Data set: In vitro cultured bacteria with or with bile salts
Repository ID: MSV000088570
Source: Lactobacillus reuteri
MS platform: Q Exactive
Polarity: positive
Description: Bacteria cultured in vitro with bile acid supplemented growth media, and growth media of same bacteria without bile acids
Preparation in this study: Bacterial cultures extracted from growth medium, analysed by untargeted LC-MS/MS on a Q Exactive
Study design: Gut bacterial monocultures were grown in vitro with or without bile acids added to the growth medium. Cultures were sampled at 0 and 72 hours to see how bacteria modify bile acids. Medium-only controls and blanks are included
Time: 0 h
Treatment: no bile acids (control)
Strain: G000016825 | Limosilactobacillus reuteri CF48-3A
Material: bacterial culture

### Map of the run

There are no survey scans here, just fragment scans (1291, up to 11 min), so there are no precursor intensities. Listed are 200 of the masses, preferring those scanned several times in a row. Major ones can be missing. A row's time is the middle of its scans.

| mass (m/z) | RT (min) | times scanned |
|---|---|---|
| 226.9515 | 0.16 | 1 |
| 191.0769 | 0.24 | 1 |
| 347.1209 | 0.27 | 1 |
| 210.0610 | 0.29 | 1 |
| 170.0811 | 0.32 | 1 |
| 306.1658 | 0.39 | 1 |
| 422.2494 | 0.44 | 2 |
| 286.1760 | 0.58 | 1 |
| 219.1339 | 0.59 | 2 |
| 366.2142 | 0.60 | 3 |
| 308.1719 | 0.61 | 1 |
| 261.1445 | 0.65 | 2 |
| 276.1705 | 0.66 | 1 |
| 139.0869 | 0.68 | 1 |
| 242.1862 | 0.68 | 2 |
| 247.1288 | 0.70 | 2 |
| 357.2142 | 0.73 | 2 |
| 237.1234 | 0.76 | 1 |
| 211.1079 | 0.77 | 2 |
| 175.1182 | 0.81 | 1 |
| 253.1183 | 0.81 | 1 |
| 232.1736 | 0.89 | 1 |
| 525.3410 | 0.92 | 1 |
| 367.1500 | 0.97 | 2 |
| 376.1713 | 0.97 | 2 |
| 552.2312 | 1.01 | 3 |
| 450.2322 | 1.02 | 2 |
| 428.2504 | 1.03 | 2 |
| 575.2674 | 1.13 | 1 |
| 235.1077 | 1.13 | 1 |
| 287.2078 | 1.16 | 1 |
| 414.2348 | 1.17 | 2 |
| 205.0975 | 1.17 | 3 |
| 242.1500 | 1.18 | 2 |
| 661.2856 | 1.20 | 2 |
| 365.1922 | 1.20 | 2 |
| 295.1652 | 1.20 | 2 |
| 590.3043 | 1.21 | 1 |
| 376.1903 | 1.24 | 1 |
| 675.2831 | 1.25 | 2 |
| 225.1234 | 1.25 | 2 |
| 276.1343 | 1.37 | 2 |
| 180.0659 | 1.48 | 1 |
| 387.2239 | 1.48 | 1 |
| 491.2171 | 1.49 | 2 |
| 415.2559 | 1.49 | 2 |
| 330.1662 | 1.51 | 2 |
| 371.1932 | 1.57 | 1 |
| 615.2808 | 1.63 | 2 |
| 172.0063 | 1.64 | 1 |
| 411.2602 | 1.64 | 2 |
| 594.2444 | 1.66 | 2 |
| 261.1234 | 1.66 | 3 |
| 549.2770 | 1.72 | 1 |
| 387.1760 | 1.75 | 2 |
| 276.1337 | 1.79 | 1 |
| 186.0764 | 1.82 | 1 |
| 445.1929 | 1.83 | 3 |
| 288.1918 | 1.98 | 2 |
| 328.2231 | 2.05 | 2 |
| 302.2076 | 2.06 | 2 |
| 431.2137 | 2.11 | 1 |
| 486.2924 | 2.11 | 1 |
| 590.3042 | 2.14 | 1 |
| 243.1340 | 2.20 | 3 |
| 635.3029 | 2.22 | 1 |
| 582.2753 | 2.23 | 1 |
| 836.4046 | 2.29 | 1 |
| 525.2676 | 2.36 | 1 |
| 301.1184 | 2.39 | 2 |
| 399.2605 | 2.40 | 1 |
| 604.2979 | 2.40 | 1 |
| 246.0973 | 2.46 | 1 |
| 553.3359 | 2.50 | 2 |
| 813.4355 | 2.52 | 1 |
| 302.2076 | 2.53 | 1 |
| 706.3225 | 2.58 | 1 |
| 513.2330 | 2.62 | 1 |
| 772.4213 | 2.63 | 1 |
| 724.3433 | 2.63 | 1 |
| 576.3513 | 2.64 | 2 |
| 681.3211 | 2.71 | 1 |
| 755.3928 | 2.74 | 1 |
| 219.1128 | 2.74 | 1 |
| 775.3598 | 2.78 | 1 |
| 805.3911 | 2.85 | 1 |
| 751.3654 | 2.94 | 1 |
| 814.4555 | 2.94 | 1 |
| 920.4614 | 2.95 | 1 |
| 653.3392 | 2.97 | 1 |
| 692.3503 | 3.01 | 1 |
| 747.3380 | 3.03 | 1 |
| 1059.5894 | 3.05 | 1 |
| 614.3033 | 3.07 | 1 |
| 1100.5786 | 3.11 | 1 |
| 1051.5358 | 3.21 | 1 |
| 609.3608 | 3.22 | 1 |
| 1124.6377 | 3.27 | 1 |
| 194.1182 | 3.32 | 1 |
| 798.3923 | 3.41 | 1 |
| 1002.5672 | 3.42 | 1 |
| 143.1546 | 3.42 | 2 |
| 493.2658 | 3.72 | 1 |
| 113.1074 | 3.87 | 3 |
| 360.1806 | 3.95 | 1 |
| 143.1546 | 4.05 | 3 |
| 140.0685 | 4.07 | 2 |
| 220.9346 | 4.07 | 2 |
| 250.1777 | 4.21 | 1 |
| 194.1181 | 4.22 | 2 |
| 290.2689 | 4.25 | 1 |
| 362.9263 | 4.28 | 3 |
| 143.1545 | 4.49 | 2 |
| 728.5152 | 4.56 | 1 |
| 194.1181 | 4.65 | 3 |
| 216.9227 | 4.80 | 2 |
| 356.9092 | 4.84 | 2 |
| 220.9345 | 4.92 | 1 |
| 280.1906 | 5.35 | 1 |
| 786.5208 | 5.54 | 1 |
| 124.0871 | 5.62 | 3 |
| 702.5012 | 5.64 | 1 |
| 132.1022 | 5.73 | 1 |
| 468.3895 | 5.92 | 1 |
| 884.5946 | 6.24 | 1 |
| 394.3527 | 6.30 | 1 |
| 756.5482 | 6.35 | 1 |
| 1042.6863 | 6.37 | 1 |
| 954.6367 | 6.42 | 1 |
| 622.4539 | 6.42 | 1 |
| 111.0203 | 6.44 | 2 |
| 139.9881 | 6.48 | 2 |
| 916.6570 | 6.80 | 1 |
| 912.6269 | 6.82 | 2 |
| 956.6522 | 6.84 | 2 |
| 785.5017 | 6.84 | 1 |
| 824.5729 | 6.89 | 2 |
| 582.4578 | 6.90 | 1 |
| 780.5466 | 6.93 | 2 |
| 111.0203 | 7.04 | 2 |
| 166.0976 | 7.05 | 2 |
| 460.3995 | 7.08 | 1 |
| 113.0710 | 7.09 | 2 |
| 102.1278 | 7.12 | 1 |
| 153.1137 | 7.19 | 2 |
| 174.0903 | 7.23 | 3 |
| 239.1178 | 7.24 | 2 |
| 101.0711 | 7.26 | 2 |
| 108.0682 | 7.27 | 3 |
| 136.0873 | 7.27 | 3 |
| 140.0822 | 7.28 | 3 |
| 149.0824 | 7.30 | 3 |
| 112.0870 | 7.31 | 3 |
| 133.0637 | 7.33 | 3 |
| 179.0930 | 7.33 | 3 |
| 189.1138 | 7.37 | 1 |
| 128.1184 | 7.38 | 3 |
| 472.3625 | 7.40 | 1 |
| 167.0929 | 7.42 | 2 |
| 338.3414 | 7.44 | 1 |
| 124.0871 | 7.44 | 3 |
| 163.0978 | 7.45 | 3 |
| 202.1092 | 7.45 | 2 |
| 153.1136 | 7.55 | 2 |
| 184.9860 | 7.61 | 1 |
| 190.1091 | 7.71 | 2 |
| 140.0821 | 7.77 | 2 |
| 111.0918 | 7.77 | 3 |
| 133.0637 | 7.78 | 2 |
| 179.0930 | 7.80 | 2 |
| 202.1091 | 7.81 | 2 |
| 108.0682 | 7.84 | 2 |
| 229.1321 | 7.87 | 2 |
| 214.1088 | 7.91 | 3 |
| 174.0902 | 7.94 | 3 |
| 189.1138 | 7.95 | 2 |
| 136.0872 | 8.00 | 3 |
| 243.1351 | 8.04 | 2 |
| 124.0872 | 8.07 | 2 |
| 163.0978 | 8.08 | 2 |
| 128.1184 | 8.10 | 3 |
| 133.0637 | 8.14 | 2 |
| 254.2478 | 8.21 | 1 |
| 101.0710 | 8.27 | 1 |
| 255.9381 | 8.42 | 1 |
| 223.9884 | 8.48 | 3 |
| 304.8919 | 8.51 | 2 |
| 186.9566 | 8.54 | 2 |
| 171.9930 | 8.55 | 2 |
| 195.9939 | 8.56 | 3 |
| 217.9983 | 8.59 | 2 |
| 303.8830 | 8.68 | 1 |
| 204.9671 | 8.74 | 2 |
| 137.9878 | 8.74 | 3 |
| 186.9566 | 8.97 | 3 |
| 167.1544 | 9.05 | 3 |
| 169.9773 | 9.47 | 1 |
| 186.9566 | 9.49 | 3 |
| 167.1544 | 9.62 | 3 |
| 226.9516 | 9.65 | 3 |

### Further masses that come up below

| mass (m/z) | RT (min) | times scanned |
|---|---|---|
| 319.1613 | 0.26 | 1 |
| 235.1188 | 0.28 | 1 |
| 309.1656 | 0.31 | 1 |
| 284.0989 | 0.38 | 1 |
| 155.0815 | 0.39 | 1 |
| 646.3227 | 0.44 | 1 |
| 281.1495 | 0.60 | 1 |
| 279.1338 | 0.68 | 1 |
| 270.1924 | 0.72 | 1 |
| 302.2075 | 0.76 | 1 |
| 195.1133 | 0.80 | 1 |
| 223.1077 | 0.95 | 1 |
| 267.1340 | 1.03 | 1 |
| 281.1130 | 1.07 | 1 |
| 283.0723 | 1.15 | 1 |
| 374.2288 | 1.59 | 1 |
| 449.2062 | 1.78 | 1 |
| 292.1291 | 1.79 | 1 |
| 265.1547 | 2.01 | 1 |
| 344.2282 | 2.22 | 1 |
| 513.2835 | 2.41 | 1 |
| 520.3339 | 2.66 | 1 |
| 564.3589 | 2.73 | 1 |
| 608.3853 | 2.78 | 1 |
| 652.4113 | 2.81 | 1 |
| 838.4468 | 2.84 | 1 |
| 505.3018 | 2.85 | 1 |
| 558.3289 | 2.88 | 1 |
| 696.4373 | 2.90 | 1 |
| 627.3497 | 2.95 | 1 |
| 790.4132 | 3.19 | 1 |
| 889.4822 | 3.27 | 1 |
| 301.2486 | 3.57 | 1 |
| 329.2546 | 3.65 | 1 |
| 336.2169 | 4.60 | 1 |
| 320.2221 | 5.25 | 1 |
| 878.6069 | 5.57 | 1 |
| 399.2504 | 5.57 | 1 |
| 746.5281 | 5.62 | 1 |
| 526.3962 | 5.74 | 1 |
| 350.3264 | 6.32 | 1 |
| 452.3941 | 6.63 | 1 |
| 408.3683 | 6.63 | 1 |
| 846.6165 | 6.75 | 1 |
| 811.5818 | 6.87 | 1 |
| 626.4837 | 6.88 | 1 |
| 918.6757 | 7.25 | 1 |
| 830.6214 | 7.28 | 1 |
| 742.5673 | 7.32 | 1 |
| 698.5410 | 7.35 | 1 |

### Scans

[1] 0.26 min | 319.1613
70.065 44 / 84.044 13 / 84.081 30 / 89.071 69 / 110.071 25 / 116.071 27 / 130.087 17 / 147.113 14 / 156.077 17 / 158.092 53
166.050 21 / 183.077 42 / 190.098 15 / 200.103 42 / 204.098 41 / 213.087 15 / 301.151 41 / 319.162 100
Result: [M+H]+ of C12H22N4O6; a weak lead is Ala-Gln-Thr, CC(N)C(=O)NC(CCC(N)=O)C(=O)NC(C(=O)O)C(C)O or something close to it.
Chance of each structure for C12H22N4O6 [M+H]+:
  0.35 Ala-Gln-Thr, CC(N)C(=O)NC(CCC(N)=O)C(=O)NC(C(=O)O)C(C)O
  0.65 not listed
Assigned peaks:
  70.065: C4H8N+
  84.044: C4H6NO+
  84.081: C5H10N+
  89.071: C3H9N2O+
  110.071: C5H8N3+
  116.071: C5H10NO2+
  130.087: C6H12NO2+ (C6H11N3O4 lost)
  147.113: C6H15N2O2+ (C6H8N2O4 lost)
  156.077: C6H10N3O2+ (C6H13NO4 lost)
  158.092: C6H12N3O2+ (C6H11NO4 lost)
  166.050: C8H8NO3+
  183.077: C8H11N2O3+ (C4H12N2O3 lost)
  190.098: C10H12N3O+
  200.103: C8H14N3O3+ (C4H9NO3 lost)
  204.098: C7H14N3O4+ (C5H9NO2 lost)
  213.087: C9H13N2O4+ (C3H10N2O2 lost)
  301.151: C12H21N4O5+ (H2O lost)
  319.162: C12H23N4O6+ precursor

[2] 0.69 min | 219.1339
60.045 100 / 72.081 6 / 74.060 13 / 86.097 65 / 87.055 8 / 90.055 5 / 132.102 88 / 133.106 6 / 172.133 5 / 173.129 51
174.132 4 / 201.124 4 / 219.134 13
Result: [M+H]+, C9H18N2O4, CC(C)CC(NC(=O)C(N)CO)C(=O)O, Serylleucine [level 2] The isomer Ser-Ile (CCC(C)C(NC(=O)C(N)CO)C(=O)O) fits about as well.
Assigned peaks:
  60.045: C2H6NO+ (C7H13NO3 lost)
  72.081: C4H10N+ (C5H9NO4 lost)
  86.097: C5H12N+ (C4H7NO4 lost)
  87.055: C3H7N2O+ (C6H12O3 lost)
  90.055: C3H8NO2+ (C6H11NO2 lost)
  132.102: C6H14NO2+ (C3H5NO2 lost)
  173.129: C8H17N2O2+ (CH2O2 lost)
  201.124: C9H17N2O3+ (H2O lost)
  219.134: C9H19N2O4+ precursor

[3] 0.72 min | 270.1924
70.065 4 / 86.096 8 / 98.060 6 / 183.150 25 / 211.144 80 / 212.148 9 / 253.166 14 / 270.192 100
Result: [M+H]+ of C12H23N5O2; a weak lead is cyclo(L-Leu-Arg), CC(C)CC1NC(=O)C(CCCNC(=N)N)NC1=O or something close to it.
Chance of each structure for C12H23N5O2 [M+H]+:
  0.36 cyclo(L-Leu-Arg), CC(C)CC1NC(=O)C(CCCNC(=N)N)NC1=O
  0.08 CCC(C)C1NC(=O)C(CCCNC(=N)N)NC1=O (in silico)
  0.56 not listed
Assigned peaks:
  70.065: C4H8N+
  86.096: C5H12N+ (C7H12N4O2 lost)
  98.060: C5H8NO+ (C7H16N4O lost)
  183.150: C10H19N2O+ (C2H5N3O lost)
  211.144: C11H19N2O2+ (CH5N3 lost)
  253.166: C12H21N4O2+ (NH3 lost)
  270.192: C12H24N5O2+ precursor

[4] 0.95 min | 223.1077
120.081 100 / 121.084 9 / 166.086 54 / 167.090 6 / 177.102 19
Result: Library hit: Glycyl-L-phenylalanine; C11H14N2O3; [M+H]+; C(Cc1ccccc1)(NC(=O)CN)C(=O)O.
Assigned peaks:
  120.081: C8H10N+ phenylalanine immonium
  166.086: C9H12NO2+ (C2H3NO lost)
  177.102: C10H13N2O+ (CH2O2 lost)

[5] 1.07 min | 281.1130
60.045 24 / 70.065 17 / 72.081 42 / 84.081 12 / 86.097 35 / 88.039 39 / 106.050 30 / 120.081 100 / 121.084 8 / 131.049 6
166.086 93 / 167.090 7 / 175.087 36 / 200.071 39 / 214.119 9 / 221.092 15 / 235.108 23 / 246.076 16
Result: Tentative: Asp-Phe (C13H16N2O5, [M+H]+), NC(CC(=O)O)C(O)=NC(Cc1ccccc1)C(=O)O, or a close isomer.
Assigned peaks:
  88.039: C3H6NO2+ (C10H11NO3 lost)
  120.081: C8H10N+ (C5H7NO5 lost)
  131.049: C9H7O+ (C4H10N2O4 lost)
  166.086: C9H12NO2+ (C4H5NO3 lost)
  175.087: C10H11N2O+ (C3H6O4 lost)
  200.071: C12H10NO2+
  221.092: C11H13N2O3+ (C2H4O2 lost)
  235.108: C12H15N2O3+ (CH2O2 lost)
  246.076: C13H12NO4+ (H2O + NH3 lost)

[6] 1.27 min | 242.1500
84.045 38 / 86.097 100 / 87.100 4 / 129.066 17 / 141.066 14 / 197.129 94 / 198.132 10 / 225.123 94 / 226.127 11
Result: [M+H]+ of C11H19N3O3; a weak lead is CC(C)CC1NC(=O)C(CCC(N)=O)NC1=O or something close to it.
Assigned peaks:
  84.045: C4H6NO+ (C7H14N2O2 lost)
  86.097: C5H12N+ (C6H8N2O3 lost)
  129.066: C5H9N2O2+ (C6H11NO lost)
  141.066: C6H9N2O2+ (C5H11NO lost)
  197.129: C10H17N2O2+ (CH3NO lost)
  225.123: C11H17N2O3+ (NH3 lost)

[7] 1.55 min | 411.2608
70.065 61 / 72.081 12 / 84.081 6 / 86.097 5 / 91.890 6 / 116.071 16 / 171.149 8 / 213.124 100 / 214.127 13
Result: [M+H]+ of C20H34N4O5; probably CC(C)C(N)C(=O)NC(C(=O)N1CCCC1C(=O)N1CCCC1C(=O)O)C(C)C or a near isomer.
Assigned peaks:
  70.065: C4H8N+
  72.081: C4H10N+
  84.081: C5H10N+
  86.097: C5H12N+
  116.071: C5H10NO2+
  171.149: C9H19N2O+
  213.124: C10H17N2O3+ (C10H18N2O2 lost)

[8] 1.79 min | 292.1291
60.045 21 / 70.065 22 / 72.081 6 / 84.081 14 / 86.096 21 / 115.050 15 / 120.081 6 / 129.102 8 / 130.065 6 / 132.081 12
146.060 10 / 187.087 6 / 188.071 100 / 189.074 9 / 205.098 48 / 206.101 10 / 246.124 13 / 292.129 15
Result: [M+H]+ of C14H17N3O4; probably NC(CO)C(=O)NC(Cc1c[nH]c2ccccc12)C(=O)O or a near isomer.
Assigned peaks:
  60.045: C2H6NO+
  70.065: C4H8N+
  72.081: C4H10N+
  84.081: C5H10N+
  86.096: C5H12N+
  115.050: C4H7N2O2+ (C10H11NO2 lost)
  120.081: C8H10N+ (C6H8N2O4 lost)
  129.102: C6H13N2O+ (C8H5NO3 lost)
  130.065: C9H8N+ (C5H10N2O4 lost)
  132.081: C9H10N+ (C5H8N2O4 lost)
  146.060: C9H8NO+ (C5H10N2O3 lost)
  187.087: C11H11N2O+ (C3H7NO3 lost)
  188.071: C11H10NO2+ (C3H8N2O2 lost)
  205.098: C11H13N2O2+ (C3H5NO2 lost)
  246.124: C13H16N3O2+ (CH2O2 lost)
  292.129: C14H18N3O4+ precursor

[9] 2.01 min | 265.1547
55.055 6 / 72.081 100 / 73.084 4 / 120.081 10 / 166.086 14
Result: Level 2: Valylphenylalanine | C14H20N2O3 | [M+H]+ | CC(C)C(N)C(=O)NC(Cc1ccccc1)C(=O)O.
Assigned peaks:
  55.055: C4H7+
  72.081: C4H10N+ valine immonium
  120.081: C8H10N+ phenylalanine immonium
  166.086: C9H12NO2+ (C5H9NO lost)

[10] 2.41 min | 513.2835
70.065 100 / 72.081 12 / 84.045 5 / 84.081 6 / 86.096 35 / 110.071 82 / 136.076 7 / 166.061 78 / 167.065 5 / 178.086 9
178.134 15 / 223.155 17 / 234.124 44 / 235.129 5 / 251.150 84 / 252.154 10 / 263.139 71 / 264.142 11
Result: [M+H]+ of C26H36N6O5; a weak lead is Angiotensin I/II (5-8), CCC(C)C(N)C(=O)NC(Cc1cnc[nH]1)C(=O)N1CCCC1C(=O)NC(Cc1ccccc1)C(=O)O or something close to it.
Assigned peaks:
  70.065: C4H8N+
  72.081: C4H10N+
  84.045: C4H6NO+
  84.081: C5H10N+
  86.096: C5H12N+
  110.071: C5H8N3+
  136.076: C8H10NO+
  166.061: C7H8N3O2+
  178.086: C10H12NO2+
  178.134: C10H16N3+
  223.155: C11H19N4O+
  234.124: C12H16N3O2+
  251.150: C12H19N4O2+
  263.139: C14H19N2O3+

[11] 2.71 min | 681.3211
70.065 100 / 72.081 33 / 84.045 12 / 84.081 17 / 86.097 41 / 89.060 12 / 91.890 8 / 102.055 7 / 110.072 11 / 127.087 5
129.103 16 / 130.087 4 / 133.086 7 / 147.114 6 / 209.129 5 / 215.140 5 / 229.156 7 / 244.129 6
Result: [M+Na]+ of C32H46N6O9; a weak lead is CC(NC(=O)C(N)C(C)C)C(=O)N1CCCC1C(=O)NC(Cc1ccccc1)C(=O)N1CCCC1C(=O)NC(CCC(=O)O)C(=O)O or something close to it. Another ion of the same compound would help confirm this.
Assigned peaks:
  70.065: C4H8N+
  72.081: C4H10N+
  84.045: C4H6NO+
  84.081: C5H10N+
  86.097: C5H12N+
  102.055: C4H8NO2+
  110.072: C5H8N3+
  127.087: C6H11N2O+
  129.103: C6H13N2O+
  130.087: C6H12NO2+
  147.114: C6H15N2O2+
  209.129: C11H17N2O2+
  215.140: C10H19N2O3+
  244.129: C10H18N3O4+

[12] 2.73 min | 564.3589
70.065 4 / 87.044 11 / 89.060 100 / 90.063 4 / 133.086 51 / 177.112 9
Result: C24H50O13, [M+NH4]+: dodecaethylene glycol or an isomer (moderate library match). C(COCCOCCOCCO)OCCOCCOCCOCCOCCOCCOCCOCCO.
Assigned peaks:
  87.044: C4H7O2+
  89.060: C4H9O2+
  133.086: C6H13O3+
  177.112: C8H17O4+

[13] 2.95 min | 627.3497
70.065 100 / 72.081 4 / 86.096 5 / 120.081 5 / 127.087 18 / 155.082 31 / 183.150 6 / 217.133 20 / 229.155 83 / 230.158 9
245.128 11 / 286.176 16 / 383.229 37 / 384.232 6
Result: [M+H]+ of C32H46N6O7; probably Isoleucine, L-prolyl-phenylalanyl-prolylglycyl-prolyl-, CCC(C)C(NC(=O)C1CCCN1C(=O)CNC(=O)C1CCCN1C(=O)C(Cc1ccccc1)NC(=O)C1CCCN1)C(=O)O or a near isomer. Likely class: Polypeptides.
Assigned peaks:
  70.065: C4H8N+
  72.081: C4H10N+
  86.096: C5H12N+
  120.081: C8H10N+
  127.087: C6H11N2O+
  155.082: C7H11N2O2+
  183.150: C10H19N2O+
  217.133: C13H17N2O+
  229.155: C11H21N2O3+
  245.128: C14H17N2O2+
  286.176: C13H24N3O4+
  383.229: C18H31N4O5+

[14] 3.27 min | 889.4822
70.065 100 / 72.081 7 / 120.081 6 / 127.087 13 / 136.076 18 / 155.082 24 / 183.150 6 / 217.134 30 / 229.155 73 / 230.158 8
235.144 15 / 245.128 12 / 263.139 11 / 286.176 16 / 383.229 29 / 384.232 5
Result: [M+H]+ of C46H64N8O10; a weak lead is CCC(C)C(NC(=O)C1CCCN1C(=O)CNC(=O)C1CCCN1C(=O)C(Cc1ccccc1)NC(=O)C1CCCN1C(=O)C(Cc1ccc(O)cc1)NC(=O)C(N)C(C)C)C(=O)O or something close to it.
Chance of each structure for C46H64N8O10 [M+H]+:
  0.23 CCC(C)C(NC(=O)C1CCCN1C(=O)CNC(=O)C1CCCN1C(=O)C(Cc1ccccc1)NC(=O)C1CCCN1C(=O)C(Cc1ccc(O)cc1)NC(=O)C(N)C(C)C)C(=O)O
  0.03 CCC(C)C(NC(=O)C1CCCN1C(=O)CNC(=O)C1CCCN1C(=O)C(Cc1ccccc1)NC(=O)C1CCCN1C(=O)C(NC(=O)C(N)Cc1ccc(O)cc1)C(C)C)C(=O)O (in silico)
  0.74 not listed
Assigned peaks:
  70.065: C4H8N+
  72.081: C4H10N+
  120.081: C8H10N+
  127.087: C6H11N2O+
  136.076: C8H10NO+
  155.082: C7H11N2O2+
  183.150: C10H19N2O+
  217.134: C13H17N2O+
  229.155: C11H21N2O3+
  235.144: C13H19N2O2+
  245.128: C14H17N2O2+
  263.139: C14H19N2O3+
  286.176: C13H24N3O4+

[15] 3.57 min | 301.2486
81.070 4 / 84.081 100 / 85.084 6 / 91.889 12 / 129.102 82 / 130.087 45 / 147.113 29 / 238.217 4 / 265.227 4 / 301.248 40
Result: Tentatively Lys-C10:0, CCCCCCCCCC(=O)NC(CCCCN)C(=O)O (C16H32N2O3, [M+H]+).
Chance of each structure for C16H32N2O3 [M+H]+:
  0.65 Lys-C10:0, CCCCCCCCCC(=O)NC(CCCCN)C(=O)O
  0.35 not listed
Assigned peaks:
  81.070: C6H9+
  84.081: C5H10N+
  129.102: C6H13N2O+ (C10H20O2 lost)
  130.087: C6H12NO2+ (C10H21NO lost)
  147.113: C6H15N2O2+ (C10H18O lost)
  238.217: C15H28NO+ (CH5NO2 lost)
  265.227: C16H29N2O+ (2 H2O lost)
  301.248: C16H33N2O3+ precursor

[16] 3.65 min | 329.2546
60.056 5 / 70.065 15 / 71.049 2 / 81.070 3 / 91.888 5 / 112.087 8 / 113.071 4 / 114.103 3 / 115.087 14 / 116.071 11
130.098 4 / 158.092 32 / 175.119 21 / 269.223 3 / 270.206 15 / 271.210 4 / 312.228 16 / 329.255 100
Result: Putatively C10:0 N-Acyl Arginine (C16H32N4O3, [M+H]+): CCCCCCCCCC(=O)NC(CCCN=C(N)N)C(=O)O.
Assigned peaks:
  70.065: C4H8N+
  71.049: C4H7O+
  81.070: C6H9+
  112.087: C5H10N3+
  113.071: C5H9N2O+
  114.103: C5H12N3+
  115.087: C5H11N2O+
  116.071: C5H10NO2+
  130.098: C5H12N3O+ (C11H21NO2 lost)
  158.092: C6H12N3O2+ (C10H21NO lost)
  175.119: C6H15N4O2+ (C10H18O lost)
  269.223: C15H29N2O2+ (CH4N2O lost)
  270.206: C15H28NO3+ (CH5N3 lost)
  312.228: C16H30N3O3+ (NH3 lost)
  329.255: C16H33N4O3+ precursor

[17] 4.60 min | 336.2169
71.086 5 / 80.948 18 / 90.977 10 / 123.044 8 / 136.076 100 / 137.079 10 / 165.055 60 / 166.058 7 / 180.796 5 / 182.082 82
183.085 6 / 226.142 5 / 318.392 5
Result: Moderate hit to C10:0 N-Acyl Tyrosine, CCCCCCCCCC(=O)NC(Cc1ccc(O)cc1)C(=O)O; C19H29NO4 as [M+H]+. The formula is firmer than the structure.
Assigned peaks:
  71.086: C5H11+
  123.044: C7H7O2+
  136.076: C8H10NO+
  165.055: C9H9O3+ (C10H21NO lost)
  182.082: C9H12NO3+ (C10H18O lost)

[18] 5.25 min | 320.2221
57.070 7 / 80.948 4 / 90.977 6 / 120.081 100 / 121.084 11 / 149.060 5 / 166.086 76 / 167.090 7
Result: Phe-C10:0, C19H29NO3, [M+H]+, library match (level 2). SMILES CCCCCCCCCC(=O)NC(Cc1ccccc1)C(=O)O.
Assigned peaks:
  57.070: C4H9+
  120.081: C8H10N+ phenylalanine immonium
  149.060: C9H9O2+ (C10H21NO lost)
  166.086: C9H12NO2+ (C10H18O lost)

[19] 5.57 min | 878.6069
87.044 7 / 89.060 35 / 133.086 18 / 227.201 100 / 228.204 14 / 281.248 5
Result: [M+NH4]+ of C42H84O17; probably CCCCCCCCCCCC(=O)OCCOCCOCCOCCOCCOCCOCCOCCOCCOCCOCCOCCOCCOCCOCCO or a near isomer.
Assigned peaks:
  87.044: C4H7O2+
  89.060: C4H9O2+
  133.086: C6H13O3+
  227.201: C14H27O2+
  281.248: C18H33O2+

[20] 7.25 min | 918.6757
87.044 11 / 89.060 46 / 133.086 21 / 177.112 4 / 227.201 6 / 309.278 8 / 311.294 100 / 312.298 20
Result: [M+NH4]+ of C46H92O16; a weak lead is CCCCCCCCCCCCCCCCCC(=O)OCCOCCOCCOCCOCCOCCOCCOCCOCCOCCOCCOCCOCCOCCO or something close to it. Likely class: Fatty Acyls.
Assigned peaks:
  87.044: C4H7O2+
  89.060: C4H9O2+
  133.086: C6H13O3+
  177.112: C8H17O4+
  227.201: C14H27O2+
  309.278: C20H37O2+
  311.294: C20H39O2+

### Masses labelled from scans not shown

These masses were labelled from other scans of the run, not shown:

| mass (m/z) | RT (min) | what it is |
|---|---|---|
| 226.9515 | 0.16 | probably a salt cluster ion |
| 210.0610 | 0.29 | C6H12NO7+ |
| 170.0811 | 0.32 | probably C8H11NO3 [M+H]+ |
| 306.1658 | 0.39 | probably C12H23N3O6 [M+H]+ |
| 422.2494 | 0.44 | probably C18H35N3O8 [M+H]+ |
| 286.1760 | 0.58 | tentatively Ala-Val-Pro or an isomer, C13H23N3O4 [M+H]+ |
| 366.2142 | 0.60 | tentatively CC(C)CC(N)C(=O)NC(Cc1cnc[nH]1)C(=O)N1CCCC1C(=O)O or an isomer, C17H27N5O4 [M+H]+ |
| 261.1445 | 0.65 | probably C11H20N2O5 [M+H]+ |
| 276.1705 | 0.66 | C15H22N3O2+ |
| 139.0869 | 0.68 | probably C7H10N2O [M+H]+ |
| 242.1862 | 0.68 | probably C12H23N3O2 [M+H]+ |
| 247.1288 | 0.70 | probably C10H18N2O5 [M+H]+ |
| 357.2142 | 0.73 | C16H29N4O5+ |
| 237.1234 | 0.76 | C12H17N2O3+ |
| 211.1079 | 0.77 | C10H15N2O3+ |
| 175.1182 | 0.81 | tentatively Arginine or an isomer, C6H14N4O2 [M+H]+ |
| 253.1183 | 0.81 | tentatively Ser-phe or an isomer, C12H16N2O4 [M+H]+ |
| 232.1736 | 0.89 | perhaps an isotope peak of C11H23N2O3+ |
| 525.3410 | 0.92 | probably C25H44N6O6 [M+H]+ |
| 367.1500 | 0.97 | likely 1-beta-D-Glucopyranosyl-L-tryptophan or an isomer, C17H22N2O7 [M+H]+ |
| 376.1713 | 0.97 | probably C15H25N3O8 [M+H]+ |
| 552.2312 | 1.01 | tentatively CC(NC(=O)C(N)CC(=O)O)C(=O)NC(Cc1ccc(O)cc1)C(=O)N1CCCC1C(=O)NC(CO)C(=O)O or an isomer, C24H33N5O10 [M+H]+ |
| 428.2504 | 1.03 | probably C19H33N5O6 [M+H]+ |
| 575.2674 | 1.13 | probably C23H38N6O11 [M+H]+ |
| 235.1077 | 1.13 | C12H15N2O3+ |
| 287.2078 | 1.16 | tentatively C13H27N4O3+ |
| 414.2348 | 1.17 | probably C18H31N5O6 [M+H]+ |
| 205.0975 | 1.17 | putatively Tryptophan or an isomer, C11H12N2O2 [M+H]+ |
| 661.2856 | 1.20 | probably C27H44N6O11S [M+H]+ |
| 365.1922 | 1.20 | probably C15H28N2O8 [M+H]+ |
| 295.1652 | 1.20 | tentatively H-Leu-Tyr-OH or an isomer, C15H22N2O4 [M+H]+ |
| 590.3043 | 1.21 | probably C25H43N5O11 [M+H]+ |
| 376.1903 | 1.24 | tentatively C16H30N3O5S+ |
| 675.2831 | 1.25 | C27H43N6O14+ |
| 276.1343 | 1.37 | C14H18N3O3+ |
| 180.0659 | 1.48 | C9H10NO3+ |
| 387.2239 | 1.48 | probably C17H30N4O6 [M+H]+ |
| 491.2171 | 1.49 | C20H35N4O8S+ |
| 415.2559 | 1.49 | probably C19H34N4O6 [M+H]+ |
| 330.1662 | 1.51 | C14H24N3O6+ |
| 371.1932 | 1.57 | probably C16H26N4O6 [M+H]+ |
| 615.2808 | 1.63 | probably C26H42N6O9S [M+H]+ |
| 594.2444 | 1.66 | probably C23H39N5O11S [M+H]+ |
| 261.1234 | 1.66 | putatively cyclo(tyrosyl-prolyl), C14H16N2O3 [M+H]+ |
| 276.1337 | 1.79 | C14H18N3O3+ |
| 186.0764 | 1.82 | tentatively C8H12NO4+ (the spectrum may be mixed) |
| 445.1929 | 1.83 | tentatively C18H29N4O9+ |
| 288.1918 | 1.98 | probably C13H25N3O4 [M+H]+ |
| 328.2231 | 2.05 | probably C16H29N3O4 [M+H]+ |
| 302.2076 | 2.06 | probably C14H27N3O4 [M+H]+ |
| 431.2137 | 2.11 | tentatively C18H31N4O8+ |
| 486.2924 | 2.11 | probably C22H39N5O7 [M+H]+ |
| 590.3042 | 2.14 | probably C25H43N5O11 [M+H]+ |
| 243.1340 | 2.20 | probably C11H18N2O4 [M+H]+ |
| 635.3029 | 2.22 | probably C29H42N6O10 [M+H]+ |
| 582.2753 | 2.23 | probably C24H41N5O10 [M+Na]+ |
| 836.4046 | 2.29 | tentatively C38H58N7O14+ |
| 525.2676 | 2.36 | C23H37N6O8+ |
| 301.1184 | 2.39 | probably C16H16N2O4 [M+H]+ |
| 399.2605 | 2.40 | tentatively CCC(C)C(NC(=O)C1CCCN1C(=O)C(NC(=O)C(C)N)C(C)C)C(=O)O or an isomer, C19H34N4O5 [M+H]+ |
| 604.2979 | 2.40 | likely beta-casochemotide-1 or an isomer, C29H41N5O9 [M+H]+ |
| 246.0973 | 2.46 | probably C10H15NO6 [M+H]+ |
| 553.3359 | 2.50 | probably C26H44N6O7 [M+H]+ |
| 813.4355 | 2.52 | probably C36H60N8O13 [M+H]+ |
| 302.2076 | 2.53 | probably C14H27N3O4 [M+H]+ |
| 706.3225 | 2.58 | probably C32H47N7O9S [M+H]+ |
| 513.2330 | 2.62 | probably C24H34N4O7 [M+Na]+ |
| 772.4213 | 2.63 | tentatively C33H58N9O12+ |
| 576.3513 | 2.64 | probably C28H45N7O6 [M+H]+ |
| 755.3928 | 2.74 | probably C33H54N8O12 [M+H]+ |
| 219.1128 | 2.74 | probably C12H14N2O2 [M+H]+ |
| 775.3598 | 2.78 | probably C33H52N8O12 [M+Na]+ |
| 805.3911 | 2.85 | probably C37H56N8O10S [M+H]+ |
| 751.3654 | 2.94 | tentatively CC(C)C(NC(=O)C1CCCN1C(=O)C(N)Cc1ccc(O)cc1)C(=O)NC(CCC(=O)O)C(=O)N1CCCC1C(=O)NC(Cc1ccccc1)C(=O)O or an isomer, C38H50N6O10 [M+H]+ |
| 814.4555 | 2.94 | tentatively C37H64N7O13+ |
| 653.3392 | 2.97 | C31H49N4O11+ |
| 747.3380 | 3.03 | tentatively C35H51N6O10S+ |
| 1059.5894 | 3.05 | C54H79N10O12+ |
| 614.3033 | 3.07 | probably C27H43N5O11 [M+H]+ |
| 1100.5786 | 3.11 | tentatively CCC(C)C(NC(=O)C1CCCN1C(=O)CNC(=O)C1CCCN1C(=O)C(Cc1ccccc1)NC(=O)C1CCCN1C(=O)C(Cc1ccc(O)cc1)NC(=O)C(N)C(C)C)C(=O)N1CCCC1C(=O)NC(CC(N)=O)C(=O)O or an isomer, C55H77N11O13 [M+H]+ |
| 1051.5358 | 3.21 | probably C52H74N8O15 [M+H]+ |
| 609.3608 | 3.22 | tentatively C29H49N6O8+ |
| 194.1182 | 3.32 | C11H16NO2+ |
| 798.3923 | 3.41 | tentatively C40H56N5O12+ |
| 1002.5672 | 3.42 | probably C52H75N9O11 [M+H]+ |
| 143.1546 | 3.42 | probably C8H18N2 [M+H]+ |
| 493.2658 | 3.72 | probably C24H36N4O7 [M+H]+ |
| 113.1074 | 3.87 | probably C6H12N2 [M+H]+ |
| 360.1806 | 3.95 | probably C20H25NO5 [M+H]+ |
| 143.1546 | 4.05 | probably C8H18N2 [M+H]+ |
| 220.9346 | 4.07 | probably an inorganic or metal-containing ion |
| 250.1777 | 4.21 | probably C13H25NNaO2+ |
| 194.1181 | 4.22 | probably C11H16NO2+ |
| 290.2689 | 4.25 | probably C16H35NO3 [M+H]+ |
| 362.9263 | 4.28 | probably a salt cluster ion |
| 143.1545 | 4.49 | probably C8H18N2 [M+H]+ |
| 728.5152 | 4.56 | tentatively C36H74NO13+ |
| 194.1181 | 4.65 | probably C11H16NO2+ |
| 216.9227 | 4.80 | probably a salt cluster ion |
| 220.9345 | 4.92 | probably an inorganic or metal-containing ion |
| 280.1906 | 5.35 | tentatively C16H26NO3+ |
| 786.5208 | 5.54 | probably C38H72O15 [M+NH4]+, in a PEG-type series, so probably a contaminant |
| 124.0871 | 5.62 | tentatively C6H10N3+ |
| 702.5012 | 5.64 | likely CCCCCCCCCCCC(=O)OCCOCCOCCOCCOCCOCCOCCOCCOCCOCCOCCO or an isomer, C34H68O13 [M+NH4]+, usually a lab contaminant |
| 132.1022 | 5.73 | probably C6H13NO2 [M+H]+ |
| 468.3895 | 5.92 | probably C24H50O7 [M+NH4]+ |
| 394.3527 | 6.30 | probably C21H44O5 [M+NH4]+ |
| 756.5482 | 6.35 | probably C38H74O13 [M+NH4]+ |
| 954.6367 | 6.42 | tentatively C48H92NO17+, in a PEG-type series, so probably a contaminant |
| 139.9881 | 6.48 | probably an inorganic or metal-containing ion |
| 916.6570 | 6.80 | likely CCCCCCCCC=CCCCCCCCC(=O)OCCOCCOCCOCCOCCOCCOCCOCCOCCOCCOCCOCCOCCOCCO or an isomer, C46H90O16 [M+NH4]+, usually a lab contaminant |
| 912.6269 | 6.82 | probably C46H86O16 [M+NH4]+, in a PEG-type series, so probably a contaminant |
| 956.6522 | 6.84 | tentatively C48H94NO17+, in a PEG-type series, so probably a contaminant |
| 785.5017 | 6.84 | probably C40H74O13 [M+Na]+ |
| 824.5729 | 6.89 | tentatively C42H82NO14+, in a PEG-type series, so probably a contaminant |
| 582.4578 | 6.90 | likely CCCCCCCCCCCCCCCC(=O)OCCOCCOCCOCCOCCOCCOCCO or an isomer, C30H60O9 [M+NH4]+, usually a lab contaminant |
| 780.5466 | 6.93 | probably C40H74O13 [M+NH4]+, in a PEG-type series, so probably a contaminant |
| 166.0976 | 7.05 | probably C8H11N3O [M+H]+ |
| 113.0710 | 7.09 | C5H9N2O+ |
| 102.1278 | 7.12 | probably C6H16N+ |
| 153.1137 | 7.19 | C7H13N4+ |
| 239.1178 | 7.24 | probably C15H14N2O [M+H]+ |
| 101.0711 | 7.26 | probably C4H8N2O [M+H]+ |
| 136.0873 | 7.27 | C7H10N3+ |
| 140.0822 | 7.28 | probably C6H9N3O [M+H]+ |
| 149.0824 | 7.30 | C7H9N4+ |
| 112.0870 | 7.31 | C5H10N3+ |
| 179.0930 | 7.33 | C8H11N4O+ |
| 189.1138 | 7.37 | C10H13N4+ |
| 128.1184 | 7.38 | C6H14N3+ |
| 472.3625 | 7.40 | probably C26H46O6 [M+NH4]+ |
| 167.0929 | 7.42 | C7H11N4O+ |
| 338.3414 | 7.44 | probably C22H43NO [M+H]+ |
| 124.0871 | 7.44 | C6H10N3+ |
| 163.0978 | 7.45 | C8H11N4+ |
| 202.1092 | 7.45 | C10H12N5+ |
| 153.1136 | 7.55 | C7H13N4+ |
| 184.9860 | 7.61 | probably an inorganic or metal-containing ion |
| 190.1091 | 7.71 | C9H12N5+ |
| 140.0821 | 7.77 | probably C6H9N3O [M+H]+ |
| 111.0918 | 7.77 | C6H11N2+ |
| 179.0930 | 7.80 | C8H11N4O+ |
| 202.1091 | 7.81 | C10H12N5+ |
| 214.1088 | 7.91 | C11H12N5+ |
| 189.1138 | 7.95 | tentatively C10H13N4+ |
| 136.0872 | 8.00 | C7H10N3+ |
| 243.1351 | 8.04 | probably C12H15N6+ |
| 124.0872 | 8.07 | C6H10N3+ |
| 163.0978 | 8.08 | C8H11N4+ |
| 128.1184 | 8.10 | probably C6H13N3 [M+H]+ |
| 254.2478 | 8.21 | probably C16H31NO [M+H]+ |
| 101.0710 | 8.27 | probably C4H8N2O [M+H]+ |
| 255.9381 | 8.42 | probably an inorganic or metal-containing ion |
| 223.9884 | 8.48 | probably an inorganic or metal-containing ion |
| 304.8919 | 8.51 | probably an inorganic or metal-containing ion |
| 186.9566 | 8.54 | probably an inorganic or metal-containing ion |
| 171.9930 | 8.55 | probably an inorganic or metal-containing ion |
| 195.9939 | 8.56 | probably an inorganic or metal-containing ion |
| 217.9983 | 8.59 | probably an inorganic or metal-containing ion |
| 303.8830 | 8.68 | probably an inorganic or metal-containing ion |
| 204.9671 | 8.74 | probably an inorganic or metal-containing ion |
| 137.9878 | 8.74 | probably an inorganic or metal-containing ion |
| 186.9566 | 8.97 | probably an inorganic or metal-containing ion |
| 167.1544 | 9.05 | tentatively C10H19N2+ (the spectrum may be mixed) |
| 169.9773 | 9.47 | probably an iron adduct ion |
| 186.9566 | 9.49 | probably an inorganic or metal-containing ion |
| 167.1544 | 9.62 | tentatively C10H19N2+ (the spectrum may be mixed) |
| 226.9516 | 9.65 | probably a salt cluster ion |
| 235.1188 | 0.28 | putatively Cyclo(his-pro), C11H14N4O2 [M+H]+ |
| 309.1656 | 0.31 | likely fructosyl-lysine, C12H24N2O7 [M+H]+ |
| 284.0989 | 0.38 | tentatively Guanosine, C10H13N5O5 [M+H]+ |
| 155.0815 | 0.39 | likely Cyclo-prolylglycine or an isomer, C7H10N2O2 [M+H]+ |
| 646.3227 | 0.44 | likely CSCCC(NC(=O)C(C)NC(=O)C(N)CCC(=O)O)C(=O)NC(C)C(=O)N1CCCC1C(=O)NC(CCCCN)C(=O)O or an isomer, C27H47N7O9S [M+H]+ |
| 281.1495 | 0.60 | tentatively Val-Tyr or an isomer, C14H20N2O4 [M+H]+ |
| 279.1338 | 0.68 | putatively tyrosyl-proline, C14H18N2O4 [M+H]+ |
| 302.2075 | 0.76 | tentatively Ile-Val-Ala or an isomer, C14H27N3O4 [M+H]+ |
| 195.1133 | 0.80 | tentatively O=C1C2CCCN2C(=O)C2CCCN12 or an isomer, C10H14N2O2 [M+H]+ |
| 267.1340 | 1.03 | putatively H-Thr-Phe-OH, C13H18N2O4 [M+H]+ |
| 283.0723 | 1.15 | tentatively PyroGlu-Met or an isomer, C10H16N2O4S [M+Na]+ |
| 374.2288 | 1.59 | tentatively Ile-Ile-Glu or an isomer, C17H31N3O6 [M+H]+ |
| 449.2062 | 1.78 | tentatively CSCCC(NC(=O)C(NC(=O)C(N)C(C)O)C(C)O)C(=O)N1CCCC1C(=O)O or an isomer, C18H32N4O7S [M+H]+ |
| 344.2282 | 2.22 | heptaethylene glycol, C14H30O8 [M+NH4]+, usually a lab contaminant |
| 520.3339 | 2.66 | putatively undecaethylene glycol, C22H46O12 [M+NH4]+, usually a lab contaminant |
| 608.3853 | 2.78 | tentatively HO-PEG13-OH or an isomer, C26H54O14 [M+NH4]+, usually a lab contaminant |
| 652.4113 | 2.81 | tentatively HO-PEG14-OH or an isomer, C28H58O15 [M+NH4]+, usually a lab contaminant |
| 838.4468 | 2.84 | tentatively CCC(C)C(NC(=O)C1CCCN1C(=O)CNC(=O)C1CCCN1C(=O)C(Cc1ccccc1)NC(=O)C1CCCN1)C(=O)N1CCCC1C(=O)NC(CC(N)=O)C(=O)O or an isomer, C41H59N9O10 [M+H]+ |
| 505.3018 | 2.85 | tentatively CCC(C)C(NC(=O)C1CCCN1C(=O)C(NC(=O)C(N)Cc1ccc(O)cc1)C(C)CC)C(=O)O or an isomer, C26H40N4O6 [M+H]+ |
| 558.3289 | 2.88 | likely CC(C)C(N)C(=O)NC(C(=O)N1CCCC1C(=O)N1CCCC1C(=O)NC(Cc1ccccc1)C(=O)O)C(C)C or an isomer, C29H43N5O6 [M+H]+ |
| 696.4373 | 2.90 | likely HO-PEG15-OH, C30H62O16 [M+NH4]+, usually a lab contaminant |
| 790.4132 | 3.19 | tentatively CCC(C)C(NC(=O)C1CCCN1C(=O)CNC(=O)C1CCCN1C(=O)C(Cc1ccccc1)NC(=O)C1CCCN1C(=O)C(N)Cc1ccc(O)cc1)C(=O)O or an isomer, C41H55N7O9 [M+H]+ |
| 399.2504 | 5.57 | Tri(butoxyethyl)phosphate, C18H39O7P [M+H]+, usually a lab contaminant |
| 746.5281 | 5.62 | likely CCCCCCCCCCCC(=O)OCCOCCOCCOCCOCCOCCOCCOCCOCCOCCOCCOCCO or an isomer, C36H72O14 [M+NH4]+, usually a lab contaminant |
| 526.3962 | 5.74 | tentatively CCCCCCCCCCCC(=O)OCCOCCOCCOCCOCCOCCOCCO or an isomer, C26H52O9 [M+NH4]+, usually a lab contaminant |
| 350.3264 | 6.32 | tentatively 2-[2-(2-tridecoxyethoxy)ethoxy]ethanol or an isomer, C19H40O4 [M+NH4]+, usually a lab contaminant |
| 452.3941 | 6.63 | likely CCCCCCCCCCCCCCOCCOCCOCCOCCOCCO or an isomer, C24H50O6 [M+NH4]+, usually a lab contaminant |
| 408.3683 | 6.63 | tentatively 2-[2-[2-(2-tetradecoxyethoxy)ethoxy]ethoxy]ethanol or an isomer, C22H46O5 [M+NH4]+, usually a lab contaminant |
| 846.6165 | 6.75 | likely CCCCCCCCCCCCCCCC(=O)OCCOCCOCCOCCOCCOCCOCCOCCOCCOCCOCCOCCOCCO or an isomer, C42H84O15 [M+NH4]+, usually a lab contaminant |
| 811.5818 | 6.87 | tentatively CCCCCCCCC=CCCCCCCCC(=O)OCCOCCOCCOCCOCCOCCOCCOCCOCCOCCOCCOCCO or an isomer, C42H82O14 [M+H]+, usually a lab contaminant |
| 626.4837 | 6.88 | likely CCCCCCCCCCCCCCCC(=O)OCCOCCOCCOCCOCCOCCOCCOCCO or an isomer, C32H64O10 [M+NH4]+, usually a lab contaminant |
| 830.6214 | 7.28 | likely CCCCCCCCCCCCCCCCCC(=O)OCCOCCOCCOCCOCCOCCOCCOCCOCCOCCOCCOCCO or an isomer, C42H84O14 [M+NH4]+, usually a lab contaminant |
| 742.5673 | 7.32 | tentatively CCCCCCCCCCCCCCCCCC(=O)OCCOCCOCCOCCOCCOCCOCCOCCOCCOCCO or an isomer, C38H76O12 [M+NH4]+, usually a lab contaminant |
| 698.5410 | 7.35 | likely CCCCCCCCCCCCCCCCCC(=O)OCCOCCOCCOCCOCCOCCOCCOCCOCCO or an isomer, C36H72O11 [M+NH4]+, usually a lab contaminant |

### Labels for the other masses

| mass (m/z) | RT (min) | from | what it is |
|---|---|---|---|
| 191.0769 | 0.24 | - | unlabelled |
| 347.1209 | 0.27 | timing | probably [M+K]+ of the molecule that gives 309.1656 (likely fructosyl-lysine) |
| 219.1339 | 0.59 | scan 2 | putatively Serylleucine or an isomer, C9H18N2O4 [M+H]+ |
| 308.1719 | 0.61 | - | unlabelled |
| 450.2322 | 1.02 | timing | probably [M+Na]+ of the molecule that gives 428.2504 (C19H33N5O6) |
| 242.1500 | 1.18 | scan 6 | tentatively CC(C)CC1NC(=O)C(CCC(N)=O)NC1=O or an isomer, C11H19N3O3 [M+H]+ |
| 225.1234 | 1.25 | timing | probably [M+H-NH3]+ of the molecule that gives 242.1500 (tentatively CC(C)CC1NC(=O)C(CCC(N)=O)NC1=O or an isomer) |
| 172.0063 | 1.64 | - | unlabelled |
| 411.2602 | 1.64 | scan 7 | likely CC(C)C(N)C(=O)NC(C(=O)N1CCCC1C(=O)N1CCCC1C(=O)O)C(C)C or an isomer, C20H34N4O5 [M+H]+ |
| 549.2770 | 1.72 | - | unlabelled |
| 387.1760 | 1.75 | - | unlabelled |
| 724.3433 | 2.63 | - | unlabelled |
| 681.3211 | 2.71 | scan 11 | tentatively CC(NC(=O)C(N)C(C)C)C(=O)N1CCCC1C(=O)NC(Cc1ccccc1)C(=O)N1CCCC1C(=O)NC(CCC(=O)O)C(=O)O or an isomer, C32H46N6O9 [M+Na]+ |
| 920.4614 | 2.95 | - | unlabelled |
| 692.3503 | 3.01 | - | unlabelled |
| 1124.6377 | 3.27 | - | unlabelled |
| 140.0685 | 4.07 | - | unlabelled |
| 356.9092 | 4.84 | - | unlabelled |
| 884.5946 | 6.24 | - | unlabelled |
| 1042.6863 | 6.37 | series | likely a PEG-type polymer or detergent, one of a series with steps of C2H4O |
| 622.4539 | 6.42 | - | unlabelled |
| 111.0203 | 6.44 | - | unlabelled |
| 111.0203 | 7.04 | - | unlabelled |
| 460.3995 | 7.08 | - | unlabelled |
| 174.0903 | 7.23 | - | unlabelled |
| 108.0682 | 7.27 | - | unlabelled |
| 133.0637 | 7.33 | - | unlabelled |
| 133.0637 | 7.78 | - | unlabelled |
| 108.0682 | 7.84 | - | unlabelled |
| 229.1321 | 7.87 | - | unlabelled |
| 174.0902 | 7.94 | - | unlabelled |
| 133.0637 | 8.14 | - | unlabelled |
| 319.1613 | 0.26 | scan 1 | tentatively Ala-Gln-Thr or an isomer, C12H22N4O6 [M+H]+ |
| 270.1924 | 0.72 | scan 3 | tentatively cyclo(L-Leu-Arg) or an isomer, C12H23N5O2 [M+H]+ |
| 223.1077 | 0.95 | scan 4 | putatively Glycyl-L-phenylalanine, C11H14N2O3 [M+H]+ |
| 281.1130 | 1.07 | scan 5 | tentatively Asp-Phe or an isomer, C13H16N2O5 [M+H]+ |
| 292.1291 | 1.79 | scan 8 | likely NC(CO)C(=O)NC(Cc1c[nH]c2ccccc12)C(=O)O or an isomer, C14H17N3O4 [M+H]+ |
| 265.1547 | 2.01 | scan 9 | putatively Valylphenylalanine, C14H20N2O3 [M+H]+ |
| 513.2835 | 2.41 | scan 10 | tentatively Angiotensin I/II (5-8) or an isomer, C26H36N6O5 [M+H]+ |
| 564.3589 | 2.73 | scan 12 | tentatively dodecaethylene glycol or an isomer, C24H50O13 [M+NH4]+, usually a lab contaminant |
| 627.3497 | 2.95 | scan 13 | likely Isoleucine, L-prolyl-phenylalanyl-prolylglycyl-prolyl- or an isomer, C32H46N6O7 [M+H]+ |
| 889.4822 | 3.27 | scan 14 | tentatively CCC(C)C(NC(=O)C1CCCN1C(=O)CNC(=O)C1CCCN1C(=O)C(Cc1ccccc1)NC(=O)C1CCCN1C(=O)C(Cc1ccc(O)cc1)NC(=O)C(N)C(C)C)C(=O)O or an isomer, C46H64N8O10 [M+H]+ |
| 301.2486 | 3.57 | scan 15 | tentatively Lys-C10:0, C16H32N2O3 [M+H]+ |
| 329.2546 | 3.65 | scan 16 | putatively C10:0 N-Acyl Arginine, C16H32N4O3 [M+H]+ |
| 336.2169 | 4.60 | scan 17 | tentatively C10:0 N-Acyl Tyrosine or an isomer, C19H29NO4 [M+H]+ |
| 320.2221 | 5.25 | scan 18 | putatively Phe-C10:0, C19H29NO3 [M+H]+ |
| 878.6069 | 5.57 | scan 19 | likely CCCCCCCCCCCC(=O)OCCOCCOCCOCCOCCOCCOCCOCCOCCOCCOCCOCCOCCOCCOCCO or an isomer, C42H84O17 [M+NH4]+, usually a lab contaminant |
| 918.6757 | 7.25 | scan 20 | tentatively CCCCCCCCCCCCCCCCCC(=O)OCCOCCOCCOCCOCCOCCOCCOCCOCCOCCOCCOCCOCCOCCO or an isomer, C46H92O16 [M+NH4]+, usually a lab contaminant |

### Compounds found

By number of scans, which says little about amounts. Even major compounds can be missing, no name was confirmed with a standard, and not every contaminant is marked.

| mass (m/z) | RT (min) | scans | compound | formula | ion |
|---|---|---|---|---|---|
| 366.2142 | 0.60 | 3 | tentatively CC(C)CC(N)C(=O)NC(Cc1cnc[nH]1)C(=O)N1CCCC1C(=O)O or an isomer | C17H27N5O4 | [M+H]+ |
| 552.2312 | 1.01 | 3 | tentatively CC(NC(=O)C(N)CC(=O)O)C(=O)NC(Cc1ccc(O)cc1)C(=O)N1CCCC1C(=O)NC(CO)C(=O)O or an isomer | C24H33N5O10 | [M+H]+ |
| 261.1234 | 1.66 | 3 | putatively cyclo(tyrosyl-prolyl) | C14H16N2O3 | [M+H]+ |
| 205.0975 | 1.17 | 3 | putatively Tryptophan or an isomer | C11H12N2O2 | [M+H]+ |
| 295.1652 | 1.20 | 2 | tentatively H-Leu-Tyr-OH or an isomer | C15H22N2O4 | [M+H]+ |
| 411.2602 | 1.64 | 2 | likely CC(C)C(N)C(=O)NC(C(=O)N1CCCC1C(=O)N1CCCC1C(=O)O)C(C)C or an isomer | C20H34N4O5 | [M+H]+ |
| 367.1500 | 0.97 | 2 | likely 1-beta-D-Glucopyranosyl-L-tryptophan or an isomer | C17H22N2O7 | [M+H]+ |
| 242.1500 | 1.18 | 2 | tentatively CC(C)CC1NC(=O)C(CCC(N)=O)NC1=O or an isomer | C11H19N3O3 | [M+H]+ |
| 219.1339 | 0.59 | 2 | putatively Serylleucine or an isomer | C9H18N2O4 | [M+H]+ |
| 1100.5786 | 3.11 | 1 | tentatively CCC(C)C(NC(=O)C1CCCN1C(=O)CNC(=O)C1CCCN1C(=O)C(Cc1ccccc1)NC(=O)C1CCCN1C(=O)C(Cc1ccc(O)cc1)NC(=O)C(N)C(C)C)C(=O)N1CCCC1C(=O)NC(CC(N)=O)C(=O)O or an isomer | C55H77N11O13 | [M+H]+ |
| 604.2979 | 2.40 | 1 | likely beta-casochemotide-1 or an isomer | C29H41N5O9 | [M+H]+ |
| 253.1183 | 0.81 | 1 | tentatively Ser-phe or an isomer | C12H16N2O4 | [M+H]+ |
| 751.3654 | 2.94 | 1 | tentatively CC(C)C(NC(=O)C1CCCN1C(=O)C(N)Cc1ccc(O)cc1)C(=O)NC(CCC(=O)O)C(=O)N1CCCC1C(=O)NC(Cc1ccccc1)C(=O)O or an isomer | C38H50N6O10 | [M+H]+ |
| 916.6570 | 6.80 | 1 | likely CCCCCCCCC=CCCCCCCCC(=O)OCCOCCOCCOCCOCCOCCOCCOCCOCCOCCOCCOCCOCCOCCO or an isomer, usually a lab contaminant | C46H90O16 | [M+NH4]+ |
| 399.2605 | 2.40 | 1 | tentatively CCC(C)C(NC(=O)C1CCCN1C(=O)C(NC(=O)C(C)N)C(C)C)C(=O)O or an isomer | C19H34N4O5 | [M+H]+ |
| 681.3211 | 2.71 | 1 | tentatively CC(NC(=O)C(N)C(C)C)C(=O)N1CCCC1C(=O)NC(Cc1ccccc1)C(=O)N1CCCC1C(=O)NC(CCC(=O)O)C(=O)O or an isomer | C32H46N6O9 | [M+Na]+ |
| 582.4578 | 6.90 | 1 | likely CCCCCCCCCCCCCCCC(=O)OCCOCCOCCOCCOCCOCCOCCO or an isomer, usually a lab contaminant | C30H60O9 | [M+NH4]+ |
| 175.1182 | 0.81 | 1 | tentatively Arginine or an isomer | C6H14N4O2 | [M+H]+ |
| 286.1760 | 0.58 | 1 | tentatively Ala-Val-Pro or an isomer | C13H23N3O4 | [M+H]+ |
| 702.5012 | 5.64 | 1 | likely CCCCCCCCCCCC(=O)OCCOCCOCCOCCOCCOCCOCCOCCOCCOCCOCCO or an isomer, usually a lab contaminant | C34H68O13 | [M+NH4]+ |
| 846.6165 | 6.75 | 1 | likely CCCCCCCCCCCCCCCC(=O)OCCOCCOCCOCCOCCOCCOCCOCCOCCOCCOCCOCCOCCO or an isomer, usually a lab contaminant | C42H84O15 | [M+NH4]+ |
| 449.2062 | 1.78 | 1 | tentatively CSCCC(NC(=O)C(NC(=O)C(N)C(C)O)C(C)O)C(=O)N1CCCC1C(=O)O or an isomer | C18H32N4O7S | [M+H]+ |
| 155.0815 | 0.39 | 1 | likely Cyclo-prolylglycine or an isomer | C7H10N2O2 | [M+H]+ |
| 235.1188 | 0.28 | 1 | putatively Cyclo(his-pro) | C11H14N4O2 | [M+H]+ |
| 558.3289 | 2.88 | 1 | likely CC(C)C(N)C(=O)NC(C(=O)N1CCCC1C(=O)N1CCCC1C(=O)NC(Cc1ccccc1)C(=O)O)C(C)C or an isomer | C29H43N5O6 | [M+H]+ |
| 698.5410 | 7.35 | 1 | likely CCCCCCCCCCCCCCCCCC(=O)OCCOCCOCCOCCOCCOCCOCCOCCOCCO or an isomer, usually a lab contaminant | C36H72O11 | [M+NH4]+ |
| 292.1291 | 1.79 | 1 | likely NC(CO)C(=O)NC(Cc1c[nH]c2ccccc12)C(=O)O or an isomer | C14H17N3O4 | [M+H]+ |
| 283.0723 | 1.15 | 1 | tentatively PyroGlu-Met or an isomer | C10H16N2O4S | [M+Na]+ |
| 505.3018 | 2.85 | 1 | tentatively CCC(C)C(NC(=O)C1CCCN1C(=O)C(NC(=O)C(N)Cc1ccc(O)cc1)C(C)CC)C(=O)O or an isomer | C26H40N4O6 | [M+H]+ |
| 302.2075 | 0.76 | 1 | tentatively Ile-Val-Ala or an isomer | C14H27N3O4 | [M+H]+ |
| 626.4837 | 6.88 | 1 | likely CCCCCCCCCCCCCCCC(=O)OCCOCCOCCOCCOCCOCCOCCOCCO or an isomer, usually a lab contaminant | C32H64O10 | [M+NH4]+ |
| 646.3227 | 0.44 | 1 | likely CSCCC(NC(=O)C(C)NC(=O)C(N)CCC(=O)O)C(=O)NC(C)C(=O)N1CCCC1C(=O)NC(CCCCN)C(=O)O or an isomer | C27H47N7O9S | [M+H]+ |
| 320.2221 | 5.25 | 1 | putatively Phe-C10:0 | C19H29NO3 | [M+H]+ |
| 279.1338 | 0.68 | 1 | putatively tyrosyl-proline | C14H18N2O4 | [M+H]+ |
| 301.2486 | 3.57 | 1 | tentatively Lys-C10:0 | C16H32N2O3 | [M+H]+ |
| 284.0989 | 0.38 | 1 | tentatively Guanosine | C10H13N5O5 | [M+H]+ |
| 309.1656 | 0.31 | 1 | likely fructosyl-lysine | C12H24N2O7 | [M+H]+ |
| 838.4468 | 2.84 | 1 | tentatively CCC(C)C(NC(=O)C1CCCN1C(=O)CNC(=O)C1CCCN1C(=O)C(Cc1ccccc1)NC(=O)C1CCCN1)C(=O)N1CCCC1C(=O)NC(CC(N)=O)C(=O)O or an isomer | C41H59N9O10 | [M+H]+ |
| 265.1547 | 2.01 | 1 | putatively Valylphenylalanine | C14H20N2O3 | [M+H]+ |
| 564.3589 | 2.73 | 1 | tentatively dodecaethylene glycol or an isomer, usually a lab contaminant | C24H50O13 | [M+NH4]+ |
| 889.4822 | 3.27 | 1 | tentatively CCC(C)C(NC(=O)C1CCCN1C(=O)CNC(=O)C1CCCN1C(=O)C(Cc1ccccc1)NC(=O)C1CCCN1C(=O)C(Cc1ccc(O)cc1)NC(=O)C(N)C(C)C)C(=O)O or an isomer | C46H64N8O10 | [M+H]+ |
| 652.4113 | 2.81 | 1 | tentatively HO-PEG14-OH or an isomer, usually a lab contaminant | C28H58O15 | [M+NH4]+ |
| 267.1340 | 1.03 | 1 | putatively H-Thr-Phe-OH | C13H18N2O4 | [M+H]+ |
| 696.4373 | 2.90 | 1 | likely HO-PEG15-OH, usually a lab contaminant | C30H62O16 | [M+NH4]+ |
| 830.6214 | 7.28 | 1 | likely CCCCCCCCCCCCCCCCCC(=O)OCCOCCOCCOCCOCCOCCOCCOCCOCCOCCOCCOCCO or an isomer, usually a lab contaminant | C42H84O14 | [M+NH4]+ |
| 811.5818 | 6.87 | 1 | tentatively CCCCCCCCC=CCCCCCCCC(=O)OCCOCCOCCOCCOCCOCCOCCOCCOCCOCCOCCOCCO or an isomer, usually a lab contaminant | C42H82O14 | [M+H]+ |
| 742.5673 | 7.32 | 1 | tentatively CCCCCCCCCCCCCCCCCC(=O)OCCOCCOCCOCCOCCOCCOCCOCCOCCOCCO or an isomer, usually a lab contaminant | C38H76O12 | [M+NH4]+ |
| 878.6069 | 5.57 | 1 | likely CCCCCCCCCCCC(=O)OCCOCCOCCOCCOCCOCCOCCOCCOCCOCCOCCOCCOCCOCCOCCO or an isomer, usually a lab contaminant | C42H84O17 | [M+NH4]+ |
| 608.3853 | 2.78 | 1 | tentatively HO-PEG13-OH or an isomer, usually a lab contaminant | C26H54O14 | [M+NH4]+ |
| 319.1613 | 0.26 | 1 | tentatively Ala-Gln-Thr or an isomer | C12H22N4O6 | [M+H]+ |
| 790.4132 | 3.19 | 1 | tentatively CCC(C)C(NC(=O)C1CCCN1C(=O)CNC(=O)C1CCCN1C(=O)C(Cc1ccccc1)NC(=O)C1CCCN1C(=O)C(N)Cc1ccc(O)cc1)C(=O)O or an isomer | C41H55N7O9 | [M+H]+ |
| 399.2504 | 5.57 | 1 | Tri(butoxyethyl)phosphate, usually a lab contaminant | C18H39O7P | [M+H]+ |
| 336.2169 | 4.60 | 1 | tentatively C10:0 N-Acyl Tyrosine or an isomer | C19H29NO4 | [M+H]+ |
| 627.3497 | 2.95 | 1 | likely Isoleucine, L-prolyl-phenylalanyl-prolylglycyl-prolyl- or an isomer | C32H46N6O7 | [M+H]+ |
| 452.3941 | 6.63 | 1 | likely CCCCCCCCCCCCCCOCCOCCOCCOCCOCCO or an isomer, usually a lab contaminant | C24H50O6 | [M+NH4]+ |
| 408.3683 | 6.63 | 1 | tentatively 2-[2-[2-(2-tetradecoxyethoxy)ethoxy]ethoxy]ethanol or an isomer, usually a lab contaminant | C22H46O5 | [M+NH4]+ |
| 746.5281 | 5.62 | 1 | likely CCCCCCCCCCCC(=O)OCCOCCOCCOCCOCCOCCOCCOCCOCCOCCOCCOCCO or an isomer, usually a lab contaminant | C36H72O14 | [M+NH4]+ |
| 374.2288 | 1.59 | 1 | tentatively Ile-Ile-Glu or an isomer | C17H31N3O6 | [M+H]+ |
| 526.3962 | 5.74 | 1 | tentatively CCCCCCCCCCCC(=O)OCCOCCOCCOCCOCCOCCOCCO or an isomer, usually a lab contaminant | C26H52O9 | [M+NH4]+ |
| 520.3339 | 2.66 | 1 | putatively undecaethylene glycol, usually a lab contaminant | C22H46O12 | [M+NH4]+ |
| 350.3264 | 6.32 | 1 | tentatively 2-[2-(2-tridecoxyethoxy)ethoxy]ethanol or an isomer, usually a lab contaminant | C19H40O4 | [M+NH4]+ |
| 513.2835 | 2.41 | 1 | tentatively Angiotensin I/II (5-8) or an isomer | C26H36N6O5 | [M+H]+ |
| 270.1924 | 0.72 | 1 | tentatively cyclo(L-Leu-Arg) or an isomer | C12H23N5O2 | [M+H]+ |
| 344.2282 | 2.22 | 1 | heptaethylene glycol, usually a lab contaminant | C14H30O8 | [M+NH4]+ |
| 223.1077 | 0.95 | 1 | putatively Glycyl-L-phenylalanine | C11H14N2O3 | [M+H]+ |
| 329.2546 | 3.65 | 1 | putatively C10:0 N-Acyl Arginine | C16H32N4O3 | [M+H]+ |
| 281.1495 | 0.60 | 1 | tentatively Val-Tyr or an isomer | C14H20N2O4 | [M+H]+ |
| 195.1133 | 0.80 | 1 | tentatively O=C1C2CCCN2C(=O)C2CCCN12 or an isomer | C10H14N2O2 | [M+H]+ |
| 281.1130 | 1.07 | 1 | tentatively Asp-Phe or an isomer | C13H16N2O5 | [M+H]+ |
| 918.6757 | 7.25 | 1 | tentatively CCCCCCCCCCCCCCCCCC(=O)OCCOCCOCCOCCOCCOCCOCCOCCOCCOCCOCCOCCOCCOCCO or an isomer, usually a lab contaminant | C46H92O16 | [M+NH4]+ |